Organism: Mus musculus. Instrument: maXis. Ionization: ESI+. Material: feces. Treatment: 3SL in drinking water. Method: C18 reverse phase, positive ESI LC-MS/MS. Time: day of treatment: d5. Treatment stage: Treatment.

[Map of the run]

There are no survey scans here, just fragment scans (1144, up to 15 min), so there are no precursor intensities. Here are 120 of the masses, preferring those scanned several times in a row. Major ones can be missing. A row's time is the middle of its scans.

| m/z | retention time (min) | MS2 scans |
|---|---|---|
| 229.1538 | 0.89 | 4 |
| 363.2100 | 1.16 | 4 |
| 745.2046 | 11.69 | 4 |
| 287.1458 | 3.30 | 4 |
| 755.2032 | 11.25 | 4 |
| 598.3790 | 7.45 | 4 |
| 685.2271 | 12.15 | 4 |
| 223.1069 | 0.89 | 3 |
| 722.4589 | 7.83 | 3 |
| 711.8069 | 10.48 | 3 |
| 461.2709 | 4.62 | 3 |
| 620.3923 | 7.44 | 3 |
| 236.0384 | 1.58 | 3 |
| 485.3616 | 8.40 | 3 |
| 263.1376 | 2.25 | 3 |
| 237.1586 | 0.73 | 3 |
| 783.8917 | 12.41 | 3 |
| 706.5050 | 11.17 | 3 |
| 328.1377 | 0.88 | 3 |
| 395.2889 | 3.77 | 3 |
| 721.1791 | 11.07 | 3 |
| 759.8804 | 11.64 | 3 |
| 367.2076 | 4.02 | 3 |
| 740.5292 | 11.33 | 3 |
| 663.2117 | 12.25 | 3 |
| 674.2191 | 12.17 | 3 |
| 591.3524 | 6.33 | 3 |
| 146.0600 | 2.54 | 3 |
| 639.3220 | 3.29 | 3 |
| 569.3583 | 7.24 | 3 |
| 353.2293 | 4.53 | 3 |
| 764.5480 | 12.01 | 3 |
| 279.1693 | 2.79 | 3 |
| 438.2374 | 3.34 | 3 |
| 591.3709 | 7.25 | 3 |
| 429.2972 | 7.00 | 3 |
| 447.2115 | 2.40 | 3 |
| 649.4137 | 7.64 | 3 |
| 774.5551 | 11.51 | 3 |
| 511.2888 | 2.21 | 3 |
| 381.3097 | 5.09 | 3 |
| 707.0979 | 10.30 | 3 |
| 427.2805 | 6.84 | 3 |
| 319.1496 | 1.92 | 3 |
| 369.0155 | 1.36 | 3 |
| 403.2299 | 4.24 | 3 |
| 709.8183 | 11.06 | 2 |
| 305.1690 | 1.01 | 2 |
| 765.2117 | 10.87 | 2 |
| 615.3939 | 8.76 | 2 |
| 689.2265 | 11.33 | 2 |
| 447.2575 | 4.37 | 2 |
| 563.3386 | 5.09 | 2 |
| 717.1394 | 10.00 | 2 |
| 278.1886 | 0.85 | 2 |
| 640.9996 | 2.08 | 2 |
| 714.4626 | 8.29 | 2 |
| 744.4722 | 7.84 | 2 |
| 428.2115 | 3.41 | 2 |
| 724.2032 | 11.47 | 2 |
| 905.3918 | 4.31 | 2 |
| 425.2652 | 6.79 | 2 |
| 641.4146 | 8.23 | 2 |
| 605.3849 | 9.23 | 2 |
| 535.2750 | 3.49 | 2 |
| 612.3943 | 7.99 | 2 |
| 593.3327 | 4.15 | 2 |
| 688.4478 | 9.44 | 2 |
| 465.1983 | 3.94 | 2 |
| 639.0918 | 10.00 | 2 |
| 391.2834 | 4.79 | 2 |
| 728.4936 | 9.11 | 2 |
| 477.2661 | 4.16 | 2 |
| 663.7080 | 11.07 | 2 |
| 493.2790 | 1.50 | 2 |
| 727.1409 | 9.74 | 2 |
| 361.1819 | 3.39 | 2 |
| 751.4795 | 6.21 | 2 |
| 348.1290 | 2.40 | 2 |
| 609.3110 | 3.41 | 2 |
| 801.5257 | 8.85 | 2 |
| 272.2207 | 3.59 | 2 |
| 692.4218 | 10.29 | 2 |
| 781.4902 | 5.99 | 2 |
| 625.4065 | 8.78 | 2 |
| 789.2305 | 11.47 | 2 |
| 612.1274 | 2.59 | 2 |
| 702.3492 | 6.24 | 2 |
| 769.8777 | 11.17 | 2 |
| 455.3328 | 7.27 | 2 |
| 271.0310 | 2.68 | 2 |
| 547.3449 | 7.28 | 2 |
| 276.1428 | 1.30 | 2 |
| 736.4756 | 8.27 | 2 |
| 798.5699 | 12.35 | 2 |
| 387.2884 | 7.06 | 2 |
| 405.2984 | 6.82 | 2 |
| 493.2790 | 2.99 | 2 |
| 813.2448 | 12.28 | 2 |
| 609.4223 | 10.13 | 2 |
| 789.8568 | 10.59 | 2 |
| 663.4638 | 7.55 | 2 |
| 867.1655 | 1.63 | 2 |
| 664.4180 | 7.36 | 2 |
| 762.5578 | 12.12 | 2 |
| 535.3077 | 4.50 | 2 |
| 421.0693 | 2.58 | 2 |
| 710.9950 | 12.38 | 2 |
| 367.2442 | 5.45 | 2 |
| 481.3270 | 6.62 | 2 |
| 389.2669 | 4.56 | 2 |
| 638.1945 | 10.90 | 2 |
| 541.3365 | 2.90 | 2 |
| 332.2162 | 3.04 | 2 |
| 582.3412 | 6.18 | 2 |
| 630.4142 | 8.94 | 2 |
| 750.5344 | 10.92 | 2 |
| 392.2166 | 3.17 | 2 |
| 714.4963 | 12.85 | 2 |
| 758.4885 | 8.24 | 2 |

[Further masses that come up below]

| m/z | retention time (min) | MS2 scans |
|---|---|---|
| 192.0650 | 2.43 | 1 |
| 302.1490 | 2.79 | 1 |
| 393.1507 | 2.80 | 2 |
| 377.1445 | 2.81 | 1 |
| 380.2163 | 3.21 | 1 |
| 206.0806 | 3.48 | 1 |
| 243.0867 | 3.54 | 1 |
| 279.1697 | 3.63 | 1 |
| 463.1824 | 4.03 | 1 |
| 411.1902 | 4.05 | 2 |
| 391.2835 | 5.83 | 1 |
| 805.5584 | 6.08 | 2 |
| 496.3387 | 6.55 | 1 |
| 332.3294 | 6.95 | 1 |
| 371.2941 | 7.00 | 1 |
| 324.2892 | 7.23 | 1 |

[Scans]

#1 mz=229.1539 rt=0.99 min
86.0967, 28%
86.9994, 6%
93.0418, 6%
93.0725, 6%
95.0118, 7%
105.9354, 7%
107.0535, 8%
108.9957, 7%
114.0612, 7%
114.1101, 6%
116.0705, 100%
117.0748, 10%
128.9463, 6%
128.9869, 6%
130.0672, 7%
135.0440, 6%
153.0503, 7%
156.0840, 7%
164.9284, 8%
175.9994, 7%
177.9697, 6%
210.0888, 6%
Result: C11H21N2O3+; most likely C11H20N2O3 as [M+H]+. No structure assigned. Class: Carboxylic acids and derivatives.
Peaks:
- 116.0705 C5H10NO2+
- 95.0118 C5H3O2+
- 86.0967 C5H12N+

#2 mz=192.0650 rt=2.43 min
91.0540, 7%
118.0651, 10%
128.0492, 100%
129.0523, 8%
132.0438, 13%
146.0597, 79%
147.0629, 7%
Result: [M+H]+ of (2-oxo-2,3-dihydro-1H-indol-3-yl)acetic acid (C10H9NO3); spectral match. O=C(O)CC1C(O)=Nc2ccccc21 Ambiguous: 2-oxo-1,2,3,4-tetrahydroquinoline-4-carboxylic acid (O=C1CC(C(=O)O)c2ccccc2N1) fits too.
Peaks:
- 146.0597 C9H8NO+ (CH2O2 lost)
- 132.0438 C8H6NO+ (C2H4O2 lost)
- 128.0492 C9H6N+ (CH2O2 + H2O lost)
- 118.0651 C8H8N+ (C2H2O3 lost)
- 91.0540 C7H7+

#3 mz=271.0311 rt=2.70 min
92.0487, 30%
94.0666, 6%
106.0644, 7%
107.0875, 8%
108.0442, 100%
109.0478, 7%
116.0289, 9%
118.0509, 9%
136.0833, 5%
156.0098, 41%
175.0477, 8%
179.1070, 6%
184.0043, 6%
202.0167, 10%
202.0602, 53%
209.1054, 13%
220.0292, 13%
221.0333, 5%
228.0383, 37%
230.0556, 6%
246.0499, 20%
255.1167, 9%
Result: Likely sulfamethizole, Cc1nnc(NS(=O)(=O)c2ccc(N)cc2)s1 (C9H10N4O2S2, [M+H]+).
Candidates for C9H10N4O2S2 [M+H]+, with the chance of each:
- sulfamethizole, Cc1nnc(NS(=O)(=O)c2ccc(N)cc2)s1 0.89
- other 0.11
Peaks:
- 156.0098 C6H6NO2S+
- 108.0442 C6H6NO+
- 106.0644 C7H8N+
- 92.0487 C6H6N+

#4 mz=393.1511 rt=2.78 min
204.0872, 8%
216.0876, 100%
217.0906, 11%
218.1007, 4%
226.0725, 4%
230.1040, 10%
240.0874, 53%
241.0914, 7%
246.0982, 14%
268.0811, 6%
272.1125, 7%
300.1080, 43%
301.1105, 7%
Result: [M+H]+ of C16H20N6O6; best candidate, uncertain: COC(=O)NC(C(=O)OC)C(O)Cc1c(C)nc2n(C)c3nc[nH]c3c(=O)n12. Class: Carboxylic acids and derivatives.
Candidates for C16H20N6O6 [M+H]+, with the chance of each:
- COC(=O)NC(C(=O)OC)C(O)Cc1c(C)nc2n(C)c3nc[nH]c3c(=O)n12 0.65
- COC(=O)NC(CC(O)c1c(C)nc2n(C)c3nc[nH]c3c(=O)n12)C(=O)OC (in silico) 0.03
- other 0.32
Peaks:
- 300.1080 C14H14N5O3+ (C2H7NO3 lost)
- 226.0725 C11H8N5O+
- 218.1007 C9H16NO5+

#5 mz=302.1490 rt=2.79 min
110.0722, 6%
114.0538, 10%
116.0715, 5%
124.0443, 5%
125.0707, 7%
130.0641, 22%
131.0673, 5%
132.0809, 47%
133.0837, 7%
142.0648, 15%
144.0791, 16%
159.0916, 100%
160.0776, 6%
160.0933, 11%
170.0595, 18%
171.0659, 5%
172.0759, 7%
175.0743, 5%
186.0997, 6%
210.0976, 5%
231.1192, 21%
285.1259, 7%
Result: [M+H]+ of C16H19N3O3; probably trp-pro, NC(Cc1c[nH]c2ccccc12)C(=O)N1CCCC1C(=O)O or a near isomer.
Peaks:
- 175.0743 C11H11O2+
- 172.0759 C11H10NO+
- 170.0595 C11H8NO+
- 159.0916 C10H11N2+
- 144.0791 C10H10N+
- 142.0648 C10H8N+
- 132.0809 C9H10N+
- 130.0641 C9H8N+
- 125.0707 C6H9N2O+
- 114.0538 C5H8NO2+

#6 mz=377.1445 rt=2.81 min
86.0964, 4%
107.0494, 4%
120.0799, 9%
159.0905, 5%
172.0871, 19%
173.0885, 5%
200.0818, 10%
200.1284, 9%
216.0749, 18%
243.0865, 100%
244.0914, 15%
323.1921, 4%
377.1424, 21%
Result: Likely Riboflavin, Cc1cc2nc3c(=O)[nH]c(=O)nc-3n(CC(O)C(O)C(O)CO)c2cc1C (C17H20N4O6, [M+H]+). Class: Pteridines and derivatives.
Candidates for C17H20N4O6 [M+H]+, with the chance of each:
- Riboflavin, Cc1cc2nc3c(=O)[nH]c(=O)nc-3n(CC(O)C(O)C(O)CO)c2cc1C 0.89
- other 0.11
Peaks:
- 377.1424 C17H21N4O6+ precursor
- 216.0749 C11H10N3O2+
- 200.0818 C11H10N3O+
- 172.0871 C10H10N3+
- 159.0905 C10H11N2+
- 120.0799 C8H10N+
- 107.0494 C7H7O+
- 86.0964 C5H12N+

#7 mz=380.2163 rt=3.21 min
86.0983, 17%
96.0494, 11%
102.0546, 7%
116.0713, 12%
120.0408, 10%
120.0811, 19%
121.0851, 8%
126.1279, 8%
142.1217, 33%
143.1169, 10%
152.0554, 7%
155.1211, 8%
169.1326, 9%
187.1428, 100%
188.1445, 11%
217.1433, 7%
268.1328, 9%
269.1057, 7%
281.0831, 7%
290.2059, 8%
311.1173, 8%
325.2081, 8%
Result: [M+H]+ of C19H29N3O5; a weak lead is Thr-Ile-Phe, CCC(C)C(NC(=O)C(N)C(C)O)C(=O)NC(Cc1ccccc1)C(=O)O or something close to it. A better scan would help confirm this.
Candidates for C19H29N3O5 [M+H]+, with the chance of each:
- Thr-Ile-Phe, CCC(C)C(NC(=O)C(N)C(C)O)C(=O)NC(Cc1ccccc1)C(=O)O 0.07
- Ile-Thr-Phe, CCC(C)C(N)C(=O)NC(C(=O)NC(Cc1ccccc1)C(=O)O)C(C)O 0.04
- Leu-Thr-Phe, CC(C)CC(N)C(=O)NC(C(=O)NC(Cc1ccccc1)C(=O)O)C(C)O 0.04
- Thr-Leu-Phe, CC(C)CC(NC(=O)C(N)C(C)O)C(=O)NC(Cc1ccccc1)C(=O)O 0.03
- other 0.82
Peaks:
- 268.1328 C17H18NO2+
- 217.1433 C11H21O4+
- 187.1428 C9H19N2O2+
- 169.1326 C9H17N2O+
- 152.0554 C4H10NO5+
- 143.1169 C7H15N2O+
- 142.1217 C8H16NO+
- 126.1279 C8H16N+
- 120.0811 C8H10N+
- 116.0713 C5H10NO2+
- 102.0546 C4H8NO2+

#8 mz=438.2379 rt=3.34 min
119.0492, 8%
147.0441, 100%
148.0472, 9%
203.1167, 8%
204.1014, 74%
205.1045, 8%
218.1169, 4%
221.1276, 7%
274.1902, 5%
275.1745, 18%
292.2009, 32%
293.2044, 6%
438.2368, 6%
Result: [M+H]+ of Dicoumaroyl Spermidine (C25H31N3O4); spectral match. O=C(C=Cc1ccc(O)cc1)NCCCCNCCCNC(=O)C=Cc1ccc(O)cc1.
Peaks:
- 438.2368 C25H32N3O4+ precursor
- 292.2009 C16H26N3O2+
- 275.1745 C16H23N2O2+
- 274.1902 C16H24N3O+
- 221.1276 C12H17N2O2+
- 204.1014 C12H14NO2+
- 203.1167 C12H15N2O+
- 147.0441 C9H7O2+ coumaroyl acylium
- 119.0492 C8H7O+

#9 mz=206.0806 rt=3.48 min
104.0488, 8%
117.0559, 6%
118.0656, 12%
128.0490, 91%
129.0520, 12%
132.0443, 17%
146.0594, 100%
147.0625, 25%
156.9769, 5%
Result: [M+H]+ of C11H11NO3; best candidate, uncertain: Methyl oxindole-3-acetate, COC(=O)CC1C(=O)Nc2ccccc21. Class: Indoles and derivatives.
Candidates for C11H11NO3 [M+H]+, with the chance of each:
- Methyl oxindole-3-acetate, COC(=O)CC1C(=O)Nc2ccccc21 0.66
- 2-(4-oxo-2,3-dihydro-1H-quinolin-2-yl)acetic acid, O=C(O)CC1CC(=O)c2ccccc2N1 0.04
- other 0.30
Peaks:
- 146.0594 C9H8NO+ (C2H4O2 lost)
- 132.0443 C8H6NO+ (C3H6O2 lost)
- 128.0490 C9H6N+ (C2H6O3 lost)
- 118.0656 C8H8N+ (C3H4O3 lost)
- 104.0488 C7H6N+

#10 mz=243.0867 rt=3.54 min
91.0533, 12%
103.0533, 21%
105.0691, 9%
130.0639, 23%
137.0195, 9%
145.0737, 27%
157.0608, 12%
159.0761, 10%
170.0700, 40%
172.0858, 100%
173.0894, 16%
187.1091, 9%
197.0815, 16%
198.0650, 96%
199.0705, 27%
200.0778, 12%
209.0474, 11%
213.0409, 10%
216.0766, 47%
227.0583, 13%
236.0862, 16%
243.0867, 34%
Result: Formula C12H10N4O2, ion [M+H]+. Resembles lumichrome (Cc1cc2nc3[nH]c(=O)[nH]c(=O)c3nc2cc1C) but not peak for peak; possibly an isomer.
Peaks:
- 243.0867 C12H11N4O2+ precursor
- 216.0766 C11H10N3O2+ (HCN lost)
- 198.0650 C11H8N3O+ (CH3NO lost)
- 197.0815 C11H9N4+ (CH2O2 lost)
- 172.0858 C10H10N3+ (C2HNO2 lost)
- 170.0700 C10H8N3+ (C2H3NO2 lost)
- 130.0639 C9H8N+
- 103.0533 C8H7+
- 91.0533 C7H7+

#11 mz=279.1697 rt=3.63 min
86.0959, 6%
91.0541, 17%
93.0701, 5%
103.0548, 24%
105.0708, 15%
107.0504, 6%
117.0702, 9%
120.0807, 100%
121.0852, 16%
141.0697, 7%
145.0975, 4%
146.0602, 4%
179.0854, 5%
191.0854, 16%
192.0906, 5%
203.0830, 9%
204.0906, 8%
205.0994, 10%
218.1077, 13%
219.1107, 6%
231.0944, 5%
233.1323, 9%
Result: [M+H]+ of C15H22N2O3; a weak lead is H-Phe-Leu-OH, CC(C)CC(NC(=O)C(N)Cc1ccccc1)C(=O)O or something close to it.
Candidates for C15H22N2O3 [M+H]+, with the chance of each:
- H-Phe-Leu-OH, CC(C)CC(NC(=O)C(N)Cc1ccccc1)C(=O)O 0.07
- H-Leu-Phe-OH, CC(C)CC(N)C(=O)NC(Cc1ccccc1)C(=O)O 0.07
- Phenylalanylisoleucine, CCC(C)C(NC(=O)C(N)Cc1ccccc1)C(=O)O 0.05
- other 0.81
Peaks:
- 179.0854 C14H11+
- 146.0602 C9H8NO+
- 145.0975 C6H13N2O2+
- 141.0697 C11H9+
- 120.0807 C8H10N+
- 117.0702 C9H9+
- 105.0708 C8H9+
- 103.0548 C8H7+
- 93.0701 C7H9+
- 91.0541 C7H7+
- 86.0959 C5H12N+

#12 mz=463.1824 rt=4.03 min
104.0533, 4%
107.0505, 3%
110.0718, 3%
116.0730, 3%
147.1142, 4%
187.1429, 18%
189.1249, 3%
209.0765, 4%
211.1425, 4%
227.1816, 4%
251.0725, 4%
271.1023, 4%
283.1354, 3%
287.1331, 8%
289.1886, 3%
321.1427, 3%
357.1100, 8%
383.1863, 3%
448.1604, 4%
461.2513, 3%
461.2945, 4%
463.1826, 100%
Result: [M+Na]+ of C24H28N2O6; a weak lead is Diferuloyl putrescine, COc1cc(C=CC(=O)NCCCCNC(=O)C=Cc2ccc(O)c(OC)c2)ccc1O or something close to it. Another ion of the same compound would help confirm this.
Peaks:
- 463.1826 C24H28N2NaO6+ precursor
- 383.1863 C23H27O5+ (CHN2NaO lost)
- 189.1249 C11H18NaO+
- 187.1429 C9H19N2O2+

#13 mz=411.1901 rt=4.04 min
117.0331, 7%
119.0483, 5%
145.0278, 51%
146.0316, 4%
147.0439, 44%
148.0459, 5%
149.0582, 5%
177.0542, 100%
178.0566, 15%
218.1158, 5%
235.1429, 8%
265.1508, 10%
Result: Likely COc1cc(C=CC(=O)NCCCCNC(=O)C=Cc2ccc(O)cc2)ccc1O (C23H26N2O5, [M+H]+).
Candidates for C23H26N2O5 [M+H]+, with the chance of each:
- COc1cc(C=CC(=O)NCCCCNC(=O)C=Cc2ccc(O)cc2)ccc1O 0.71
- Coumaroyl feruloylputrescine, COc1cc(C=CC(=O)N(CCCCN)C(=O)C=Cc2ccc(O)cc2)ccc1O 0.04
- other 0.25
Peaks:
- 235.1429 C13H19N2O2+
- 218.1158 C13H16NO2+
- 177.0542 C10H9O3+ feruloyl acylium
- 149.0582 C9H9O2+
- 147.0439 C9H7O2+ coumaroyl acylium
- 145.0278 C9H5O2+
- 119.0483 C8H7O+
- 117.0331 C8H5O+

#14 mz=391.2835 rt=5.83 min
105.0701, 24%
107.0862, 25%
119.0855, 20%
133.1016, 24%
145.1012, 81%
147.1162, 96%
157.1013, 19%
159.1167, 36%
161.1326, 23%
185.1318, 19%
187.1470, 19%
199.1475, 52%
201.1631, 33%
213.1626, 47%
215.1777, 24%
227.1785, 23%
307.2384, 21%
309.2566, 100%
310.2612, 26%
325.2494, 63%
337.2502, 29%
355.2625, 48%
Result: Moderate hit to 12-Ketolithocholic acid, CC(CCC(=O)O)C1CCC2C3CCC4CC(O)CCC4(C)C3CC(=O)C12C; C24H38O4 as [M+H]+. The formula is firmer than the structure.
Peaks:
- 355.2625 C24H35O2+ (2 H2O lost)
- 337.2502 C24H33O+ (3 H2O lost)
- 309.2566 C23H33+
- 227.1785 C17H23+
- 215.1777 C16H23+
- 213.1626 C16H21+
- 201.1631 C15H21+
- 199.1475 C15H19+
- 187.1470 C14H19+
- 185.1318 C14H17+
- 161.1326 C12H17+
- 159.1167 C12H15+
- 157.1013 C12H13+
- 147.1162 C11H15+
- 145.1012 C11H13+
- 133.1016 C10H13+
- 119.0855 C9H11+
- 107.0862 C8H11+
- 105.0701 C8H9+

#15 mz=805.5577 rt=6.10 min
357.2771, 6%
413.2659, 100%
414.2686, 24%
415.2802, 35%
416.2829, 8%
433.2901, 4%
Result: [M+Na]+ of C48H78O8; a weak lead is CC(CCC(=O)O)C1CCC2C3C(O)CC4CC(OC(=O)CCC(C)C5CCC6C7C(O)CC8CC(O)CCC8(C)C7CC(O)C56C)CCC4(C)C3CCC12C or something close to it. Another ion of the same compound would help confirm this.

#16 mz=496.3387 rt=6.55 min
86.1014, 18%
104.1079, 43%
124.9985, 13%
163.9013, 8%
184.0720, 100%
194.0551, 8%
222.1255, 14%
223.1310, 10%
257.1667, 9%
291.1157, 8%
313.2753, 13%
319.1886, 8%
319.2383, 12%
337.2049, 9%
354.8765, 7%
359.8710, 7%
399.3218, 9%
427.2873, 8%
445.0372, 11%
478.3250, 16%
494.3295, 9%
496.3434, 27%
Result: LPC 16:0, C24H50NO7P, [M+H]+; lysophosphatidylcholine by its class-specific fragments.
Peaks:
- 496.3434 C24H51NO7P+ precursor
- 478.3250 C24H49NO6P+ (H2O lost)
- 319.2383 C17H36O3P+
- 223.1310 C13H19O3+
- 184.0720 C5H15NO4P+
- 124.9985 C2H6O4P+
- 104.1079 C5H14NO+

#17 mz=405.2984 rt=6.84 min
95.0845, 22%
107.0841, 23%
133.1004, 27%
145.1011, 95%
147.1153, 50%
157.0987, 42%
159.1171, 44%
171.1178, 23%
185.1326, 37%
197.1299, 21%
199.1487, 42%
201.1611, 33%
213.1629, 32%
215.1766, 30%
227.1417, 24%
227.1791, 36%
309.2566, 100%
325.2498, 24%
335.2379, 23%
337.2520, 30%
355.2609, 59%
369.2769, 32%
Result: Formula C25H40O4, ion [M+H]+. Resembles methyl (3alpha)-3-hydroxy-12-oxocholan-24-oate (COC(=O)CCC(C)C1CCC2C3CCC4CC(O)CCC4(C)C3CC(=O)C12C) but not peak for peak; possibly an isomer.
Peaks:
- 369.2769 C25H37O2+ (2 H2O lost)
- 355.2609 C24H35O2+
- 337.2520 C24H33O+
- 309.2566 C23H33+
- 227.1791 C17H23+
- 213.1629 C16H21+
- 199.1487 C15H19+
- 185.1326 C14H17+
- 159.1171 C12H15+
- 147.1153 C11H15+
- 145.1011 C11H13+
- 133.1004 C10H13+
- 107.0841 C8H11+
- 95.0845 C7H11+

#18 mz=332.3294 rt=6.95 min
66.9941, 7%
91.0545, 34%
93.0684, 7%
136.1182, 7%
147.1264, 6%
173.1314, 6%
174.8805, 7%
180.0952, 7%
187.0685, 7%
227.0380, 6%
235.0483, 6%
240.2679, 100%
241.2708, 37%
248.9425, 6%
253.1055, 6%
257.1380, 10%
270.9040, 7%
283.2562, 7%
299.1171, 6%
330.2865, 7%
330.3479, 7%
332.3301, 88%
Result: [M]+ of C23H42N; a weak lead is Benzyl-dimethyl-tetradecylammonium, CCCCCCCCCCCCCC[N+](C)(C)Cc1ccccc1 or something close to it.
Peaks:
- 332.3301 C23H42N+ precursor
- 240.2679 C16H34N+ (C7H8 lost)
- 173.1314 C13H17+
- 93.0684 C7H9+
- 91.0545 C7H7+

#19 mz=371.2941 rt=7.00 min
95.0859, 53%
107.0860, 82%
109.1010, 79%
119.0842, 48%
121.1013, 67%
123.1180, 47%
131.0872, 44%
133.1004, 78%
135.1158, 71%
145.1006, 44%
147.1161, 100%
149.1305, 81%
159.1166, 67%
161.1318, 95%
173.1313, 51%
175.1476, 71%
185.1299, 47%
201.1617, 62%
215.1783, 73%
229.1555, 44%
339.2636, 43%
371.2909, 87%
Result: [M+H-2H2O]+ of C25H42O4; probably Methyl Deoxycholate, COC(=O)CCC(C)C1CCC2C3CCC4CC(O)CCC4(C)C3CC(O)C12C or a near isomer.
Candidates, with the chance of each:
- Methyl Deoxycholate, COC(=O)CCC(C)C1CCC2C3CCC4CC(O)CCC4(C)C3CC(O)C12C as [M+H-2H2O]+ 0.40
- COC(=O)CCC(C)C1CCC2C3C(O)CC4CC(O)CCC4(C)C3CCC12C as [M+H-2H2O]+ 0.06
- COC(=O)CCC(C)C1CCC2C3CCC4C=CCCC4(C)C3CC(O)C12C as [M+H-H2O]+ 0.05
- COC(=O)CCC(C)C1CCC2C3CCC4CC(O)CCC4(C)C3C(O)CC12C as [M+H-2H2O]+ 0.05
- CC(CCC(=O)O)C1(C)CCC2C3C(O)CC4CC(O)CCC4(C)C3CCC21C as [M+H-2H2O]+ 0.03
- other 0.41
Peaks:
- 371.2909 C25H39O2+ precursor
- 215.1783 C16H23+
- 201.1617 C15H21+
- 175.1476 C13H19+
- 173.1313 C13H17+
- 161.1318 C12H17+
- 159.1166 C12H15+
- 147.1161 C11H15+
- 145.1006 C11H13+
- 135.1158 C10H15+
- 133.1004 C10H13+
- 121.1013 C9H13+
- 119.0842 C9H11+
- 109.1010 C8H13+
- 107.0860 C8H11+
- 95.0859 C7H11+

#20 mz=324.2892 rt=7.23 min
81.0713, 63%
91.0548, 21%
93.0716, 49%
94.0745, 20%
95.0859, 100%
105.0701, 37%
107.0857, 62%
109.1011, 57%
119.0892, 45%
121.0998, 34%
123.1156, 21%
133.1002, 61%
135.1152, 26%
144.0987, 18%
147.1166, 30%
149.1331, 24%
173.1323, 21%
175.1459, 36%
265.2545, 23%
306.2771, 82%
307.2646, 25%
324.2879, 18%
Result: Tentatively the lipid NAE 18:2 (C20H37NO2, [M+H]+).
Peaks:
- 324.2879 C20H38NO2+ precursor
- 307.2646 C20H35O2+ (NH3 lost)
- 306.2771 C20H36NO+ (H2O lost)
- 173.1323 C13H17+
- 149.1331 C11H17+
- 147.1166 C11H15+
- 135.1152 C10H15+
- 133.1002 C10H13+
- 123.1156 C9H15+
- 121.0998 C9H13+
- 109.1011 C8H13+
- 107.0857 C8H11+
- 105.0701 C8H9+
- 95.0859 C7H11+
- 91.0548 C7H7+

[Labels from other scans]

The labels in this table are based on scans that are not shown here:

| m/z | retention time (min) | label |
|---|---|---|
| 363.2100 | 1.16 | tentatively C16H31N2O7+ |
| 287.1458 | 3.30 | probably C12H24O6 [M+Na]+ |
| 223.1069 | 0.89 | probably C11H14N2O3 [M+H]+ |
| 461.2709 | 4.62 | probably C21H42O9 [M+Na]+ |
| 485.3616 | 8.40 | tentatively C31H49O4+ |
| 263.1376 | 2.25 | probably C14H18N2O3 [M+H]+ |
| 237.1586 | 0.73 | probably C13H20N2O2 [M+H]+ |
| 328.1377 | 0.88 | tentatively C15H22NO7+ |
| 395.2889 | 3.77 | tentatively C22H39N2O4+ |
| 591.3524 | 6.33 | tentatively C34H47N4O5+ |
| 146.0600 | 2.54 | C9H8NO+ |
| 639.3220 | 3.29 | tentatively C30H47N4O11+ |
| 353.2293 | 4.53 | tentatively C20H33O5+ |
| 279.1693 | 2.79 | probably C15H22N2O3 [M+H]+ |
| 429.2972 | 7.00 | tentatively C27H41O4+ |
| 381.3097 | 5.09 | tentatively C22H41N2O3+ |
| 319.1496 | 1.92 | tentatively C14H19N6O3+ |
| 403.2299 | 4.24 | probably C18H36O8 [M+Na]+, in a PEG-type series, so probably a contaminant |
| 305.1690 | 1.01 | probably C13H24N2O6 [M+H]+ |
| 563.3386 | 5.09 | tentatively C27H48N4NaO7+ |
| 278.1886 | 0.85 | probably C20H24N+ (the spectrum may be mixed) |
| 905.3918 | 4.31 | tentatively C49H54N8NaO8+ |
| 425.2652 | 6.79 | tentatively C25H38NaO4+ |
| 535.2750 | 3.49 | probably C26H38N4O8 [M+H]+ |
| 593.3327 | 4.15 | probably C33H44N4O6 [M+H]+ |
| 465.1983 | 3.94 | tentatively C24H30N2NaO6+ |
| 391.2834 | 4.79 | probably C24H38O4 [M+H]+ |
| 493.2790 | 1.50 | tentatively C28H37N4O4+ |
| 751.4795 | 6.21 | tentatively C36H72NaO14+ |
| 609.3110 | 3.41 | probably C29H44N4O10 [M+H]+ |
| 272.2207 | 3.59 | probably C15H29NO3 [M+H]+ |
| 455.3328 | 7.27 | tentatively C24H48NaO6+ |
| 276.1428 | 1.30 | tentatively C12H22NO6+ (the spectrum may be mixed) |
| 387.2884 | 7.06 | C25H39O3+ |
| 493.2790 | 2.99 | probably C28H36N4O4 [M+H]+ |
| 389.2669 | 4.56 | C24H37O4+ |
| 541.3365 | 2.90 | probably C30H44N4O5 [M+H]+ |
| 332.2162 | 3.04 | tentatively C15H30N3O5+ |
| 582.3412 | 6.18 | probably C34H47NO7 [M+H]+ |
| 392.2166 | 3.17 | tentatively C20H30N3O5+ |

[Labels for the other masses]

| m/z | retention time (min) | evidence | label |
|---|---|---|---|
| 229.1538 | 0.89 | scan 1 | probably C11H20N2O3 [M+H]+ |
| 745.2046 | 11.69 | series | probably a PEG-type polymer or detergent, in a series with steps of C2H4O |
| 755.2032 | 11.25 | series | probably a PEG-type polymer or detergent, in a series with steps of C2H4O |
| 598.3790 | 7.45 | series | probably a PEG-type polymer or detergent, in a series with steps of C2H4O |
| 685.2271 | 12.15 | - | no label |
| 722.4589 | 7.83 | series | probably a PEG-type polymer or detergent, in a series with steps of C2H4O |
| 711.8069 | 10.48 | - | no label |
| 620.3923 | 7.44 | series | probably a PEG-type polymer or detergent, in a series with steps of C2H4O |
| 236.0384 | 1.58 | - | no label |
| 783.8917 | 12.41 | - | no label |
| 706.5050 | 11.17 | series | probably a PEG-type polymer or detergent, in a series with steps of C2H4O |
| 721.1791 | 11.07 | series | probably a PEG-type polymer or detergent, in a series with steps of C2H4O |
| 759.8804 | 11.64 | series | probably a PEG-type polymer or detergent, in a series with steps of C2H4O |
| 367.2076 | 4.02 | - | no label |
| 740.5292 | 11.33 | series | probably a PEG-type polymer or detergent, in a series with steps of C2H4O |
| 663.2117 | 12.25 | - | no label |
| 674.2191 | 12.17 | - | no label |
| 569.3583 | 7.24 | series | probably a PEG-type polymer or detergent, in a series with steps of C2H4O |
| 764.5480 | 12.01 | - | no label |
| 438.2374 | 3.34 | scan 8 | putatively Dicoumaroyl Spermidine, C25H31N3O4 [M+H]+ |
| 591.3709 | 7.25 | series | probably a PEG-type polymer or detergent, in a series with steps of C2H4O |
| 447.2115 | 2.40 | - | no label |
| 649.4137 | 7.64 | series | probably a PEG-type polymer or detergent, in a series with steps of C2H4O |
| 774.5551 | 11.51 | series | probably a PEG-type polymer or detergent, in a series with steps of C2H4O |
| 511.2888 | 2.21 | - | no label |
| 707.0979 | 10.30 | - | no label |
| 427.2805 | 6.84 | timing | probably [M+Na]+ of the molecule that gives 405.2984 (C25H40O4) |
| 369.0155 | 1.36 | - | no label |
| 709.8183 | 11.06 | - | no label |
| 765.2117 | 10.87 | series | probably a PEG-type polymer or detergent, in a series with steps of C2H4O |
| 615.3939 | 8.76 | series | probably a PEG-type polymer or detergent, in a series with steps of C2H4O |
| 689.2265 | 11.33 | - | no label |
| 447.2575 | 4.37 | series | probably a PEG-type polymer or detergent, in a series with steps of C2H4O |
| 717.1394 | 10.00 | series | probably a PEG-type polymer or detergent, in a series with steps of C2H4O |
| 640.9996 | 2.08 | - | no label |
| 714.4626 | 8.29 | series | probably a PEG-type polymer or detergent, in a series with steps of C2H4O |
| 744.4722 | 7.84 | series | probably a PEG-type polymer or detergent, in a series with steps of C2H4O |
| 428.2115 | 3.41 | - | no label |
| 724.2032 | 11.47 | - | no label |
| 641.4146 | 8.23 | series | probably a PEG-type polymer or detergent, in a series with steps of C2H4O |
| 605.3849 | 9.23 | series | probably a PEG-type polymer or detergent, in a series with steps of C2H4O |
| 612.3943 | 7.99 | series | probably a PEG-type polymer or detergent, in a series with steps of C2H4O |
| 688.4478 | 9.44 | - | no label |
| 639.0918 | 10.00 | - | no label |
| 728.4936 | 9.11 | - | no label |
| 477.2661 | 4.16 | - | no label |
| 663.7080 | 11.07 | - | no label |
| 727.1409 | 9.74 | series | probably a PEG-type polymer or detergent, in a series with steps of C2H4O |
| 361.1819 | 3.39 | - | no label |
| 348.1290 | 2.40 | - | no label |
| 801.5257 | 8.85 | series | probably a PEG-type polymer or detergent, in a series with steps of C2H4O |
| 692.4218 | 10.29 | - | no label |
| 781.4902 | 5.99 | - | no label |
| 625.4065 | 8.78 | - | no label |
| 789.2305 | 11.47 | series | probably a PEG-type polymer or detergent, in a series with steps of C2H4O |
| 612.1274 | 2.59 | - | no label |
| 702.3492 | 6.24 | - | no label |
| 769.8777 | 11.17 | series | probably a PEG-type polymer or detergent, in a series with steps of C2H4O |
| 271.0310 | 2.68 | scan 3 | likely sulfamethizole, C9H10N4O2S2 [M+H]+, often an added standard |
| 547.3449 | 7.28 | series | probably a PEG-type polymer or detergent, in a series with steps of C2H4O |
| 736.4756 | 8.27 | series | probably a PEG-type polymer or detergent, in a series with steps of C2H4O |
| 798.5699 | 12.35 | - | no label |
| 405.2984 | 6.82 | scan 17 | tentatively methyl (3alpha)-3-hydroxy-12-oxocholan-24-oate or an isomer, C25H40O4 [M+H]+ |
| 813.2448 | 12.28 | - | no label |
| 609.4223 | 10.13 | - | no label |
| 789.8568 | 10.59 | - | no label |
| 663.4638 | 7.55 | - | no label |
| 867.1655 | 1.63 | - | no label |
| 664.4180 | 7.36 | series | probably a PEG-type polymer or detergent, in a series with steps of C2H4O |
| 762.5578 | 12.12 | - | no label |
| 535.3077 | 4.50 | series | probably a PEG-type polymer or detergent, in a series with steps of C2H4O |
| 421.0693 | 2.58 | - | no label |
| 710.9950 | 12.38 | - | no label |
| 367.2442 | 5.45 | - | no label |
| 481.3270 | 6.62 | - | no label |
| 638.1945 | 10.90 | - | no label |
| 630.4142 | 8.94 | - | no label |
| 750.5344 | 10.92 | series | probably a PEG-type polymer or detergent, in a series with steps of C2H4O |
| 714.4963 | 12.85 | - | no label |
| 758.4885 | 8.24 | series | probably a PEG-type polymer or detergent, in a series with steps of C2H4O |
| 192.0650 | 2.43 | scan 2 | putatively (2-oxo-2,3-dihydro-1H-indol-3-yl)acetic acid or an isomer, C10H9NO3 [M+H]+ |
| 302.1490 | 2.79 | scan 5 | likely trp-pro or an isomer, C16H19N3O3 [M+H]+ |
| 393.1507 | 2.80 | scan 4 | tentatively COC(=O)NC(C(=O)OC)C(O)Cc1c(C)nc2n(C)c3nc[nH]c3c(=O)n12, C16H20N6O6 [M+H]+ |
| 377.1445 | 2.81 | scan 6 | likely Riboflavin, C17H20N4O6 [M+H]+ |
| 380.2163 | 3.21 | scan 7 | tentatively Thr-Ile-Phe or an isomer, C19H29N3O5 [M+H]+ |
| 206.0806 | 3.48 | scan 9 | tentatively Methyl oxindole-3-acetate, C11H11NO3 [M+H]+ |
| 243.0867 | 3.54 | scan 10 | tentatively lumichrome or an isomer, C12H10N4O2 [M+H]+ |
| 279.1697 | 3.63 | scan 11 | tentatively H-Phe-Leu-OH or an isomer, C15H22N2O3 [M+H]+ |
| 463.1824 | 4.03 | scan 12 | tentatively Diferuloyl putrescine or an isomer, C24H28N2O6 [M+Na]+ |
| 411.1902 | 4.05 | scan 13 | likely COc1cc(C=CC(=O)NCCCCNC(=O)C=Cc2ccc(O)cc2)ccc1O, C23H26N2O5 [M+H]+ |
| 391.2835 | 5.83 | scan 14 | tentatively 12-Ketolithocholic acid or an isomer, C24H38O4 [M+H]+ |
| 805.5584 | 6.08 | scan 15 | tentatively CC(CCC(=O)O)C1CCC2C3C(O)CC4CC(OC(=O)CCC(C)C5CCC6C7C(O)CC8CC(O)CCC8(C)C7CC(O)C56C)CCC4(C)C3CCC12C or an isomer, C48H78O8 [M+Na]+ |
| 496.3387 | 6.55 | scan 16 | LPC 16:0, C24H50NO7P [M+H]+ |
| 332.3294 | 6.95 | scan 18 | tentatively Benzyl-dimethyl-tetradecylammonium or an isomer, C23H42N [M]+, usually a lab contaminant |
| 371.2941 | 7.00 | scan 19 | likely Methyl Deoxycholate or an isomer, C25H42O4 [M+H-2H2O]+ |
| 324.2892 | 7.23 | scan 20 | tentatively NAE 18:2, C20H37NO2 [M+H]+ |

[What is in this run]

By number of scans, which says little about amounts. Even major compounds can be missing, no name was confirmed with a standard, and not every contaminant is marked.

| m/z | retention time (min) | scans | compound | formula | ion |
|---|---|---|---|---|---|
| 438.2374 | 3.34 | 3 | putatively Dicoumaroyl Spermidine | C25H31N3O4 | [M+H]+ |
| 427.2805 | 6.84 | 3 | tentatively methyl (3alpha)-3-hydroxy-12-oxocholan-24-oate or an isomer | C25H40O4 | probably [M+Na]+ |
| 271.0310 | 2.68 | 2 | likely sulfamethizole, often an added standard | C9H10N4O2S2 | [M+H]+ |
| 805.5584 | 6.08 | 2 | tentatively CC(CCC(=O)O)C1CCC2C3C(O)CC4CC(OC(=O)CCC(C)C5CCC6C7C(O)CC8CC(O)CCC8(C)C7CC(O)C56C)CCC4(C)C3CCC12C or an isomer | C48H78O8 | [M+Na]+ |
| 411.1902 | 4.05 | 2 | likely COc1cc(C=CC(=O)NCCCCNC(=O)C=Cc2ccc(O)cc2)ccc1O | C23H26N2O5 | [M+H]+ |
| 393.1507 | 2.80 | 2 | tentatively COC(=O)NC(C(=O)OC)C(O)Cc1c(C)nc2n(C)c3nc[nH]c3c(=O)n12 | C16H20N6O6 | [M+H]+ |
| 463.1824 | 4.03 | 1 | tentatively Diferuloyl putrescine or an isomer | C24H28N2O6 | [M+Na]+ |
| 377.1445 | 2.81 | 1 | likely Riboflavin | C17H20N4O6 | [M+H]+ |
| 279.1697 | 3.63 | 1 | tentatively H-Phe-Leu-OH or an isomer | C15H22N2O3 | [M+H]+ |
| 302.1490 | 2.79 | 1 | likely trp-pro or an isomer | C16H19N3O3 | [M+H]+ |
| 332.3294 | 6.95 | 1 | tentatively Benzyl-dimethyl-tetradecylammonium or an isomer, usually a lab contaminant | C23H42N | [M]+ |
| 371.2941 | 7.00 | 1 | likely Methyl Deoxycholate or an isomer | C25H42O4 | [M+H-2H2O]+ |
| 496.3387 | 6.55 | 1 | LPC 16:0 | C24H50NO7P | [M+H]+ |
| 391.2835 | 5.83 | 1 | tentatively 12-Ketolithocholic acid or an isomer | C24H38O4 | [M+H]+ |
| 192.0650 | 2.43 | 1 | putatively (2-oxo-2,3-dihydro-1H-indol-3-yl)acetic acid or an isomer | C10H9NO3 | [M+H]+ |
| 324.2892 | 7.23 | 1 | tentatively NAE 18:2 | C20H37NO2 | [M+H]+ |
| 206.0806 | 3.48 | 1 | tentatively Methyl oxindole-3-acetate | C11H11NO3 | [M+H]+ |
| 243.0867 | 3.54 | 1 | tentatively lumichrome or an isomer | C12H10N4O2 | [M+H]+ |
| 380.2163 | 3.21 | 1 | tentatively Thr-Ile-Phe or an isomer | C19H29N3O5 | [M+H]+ |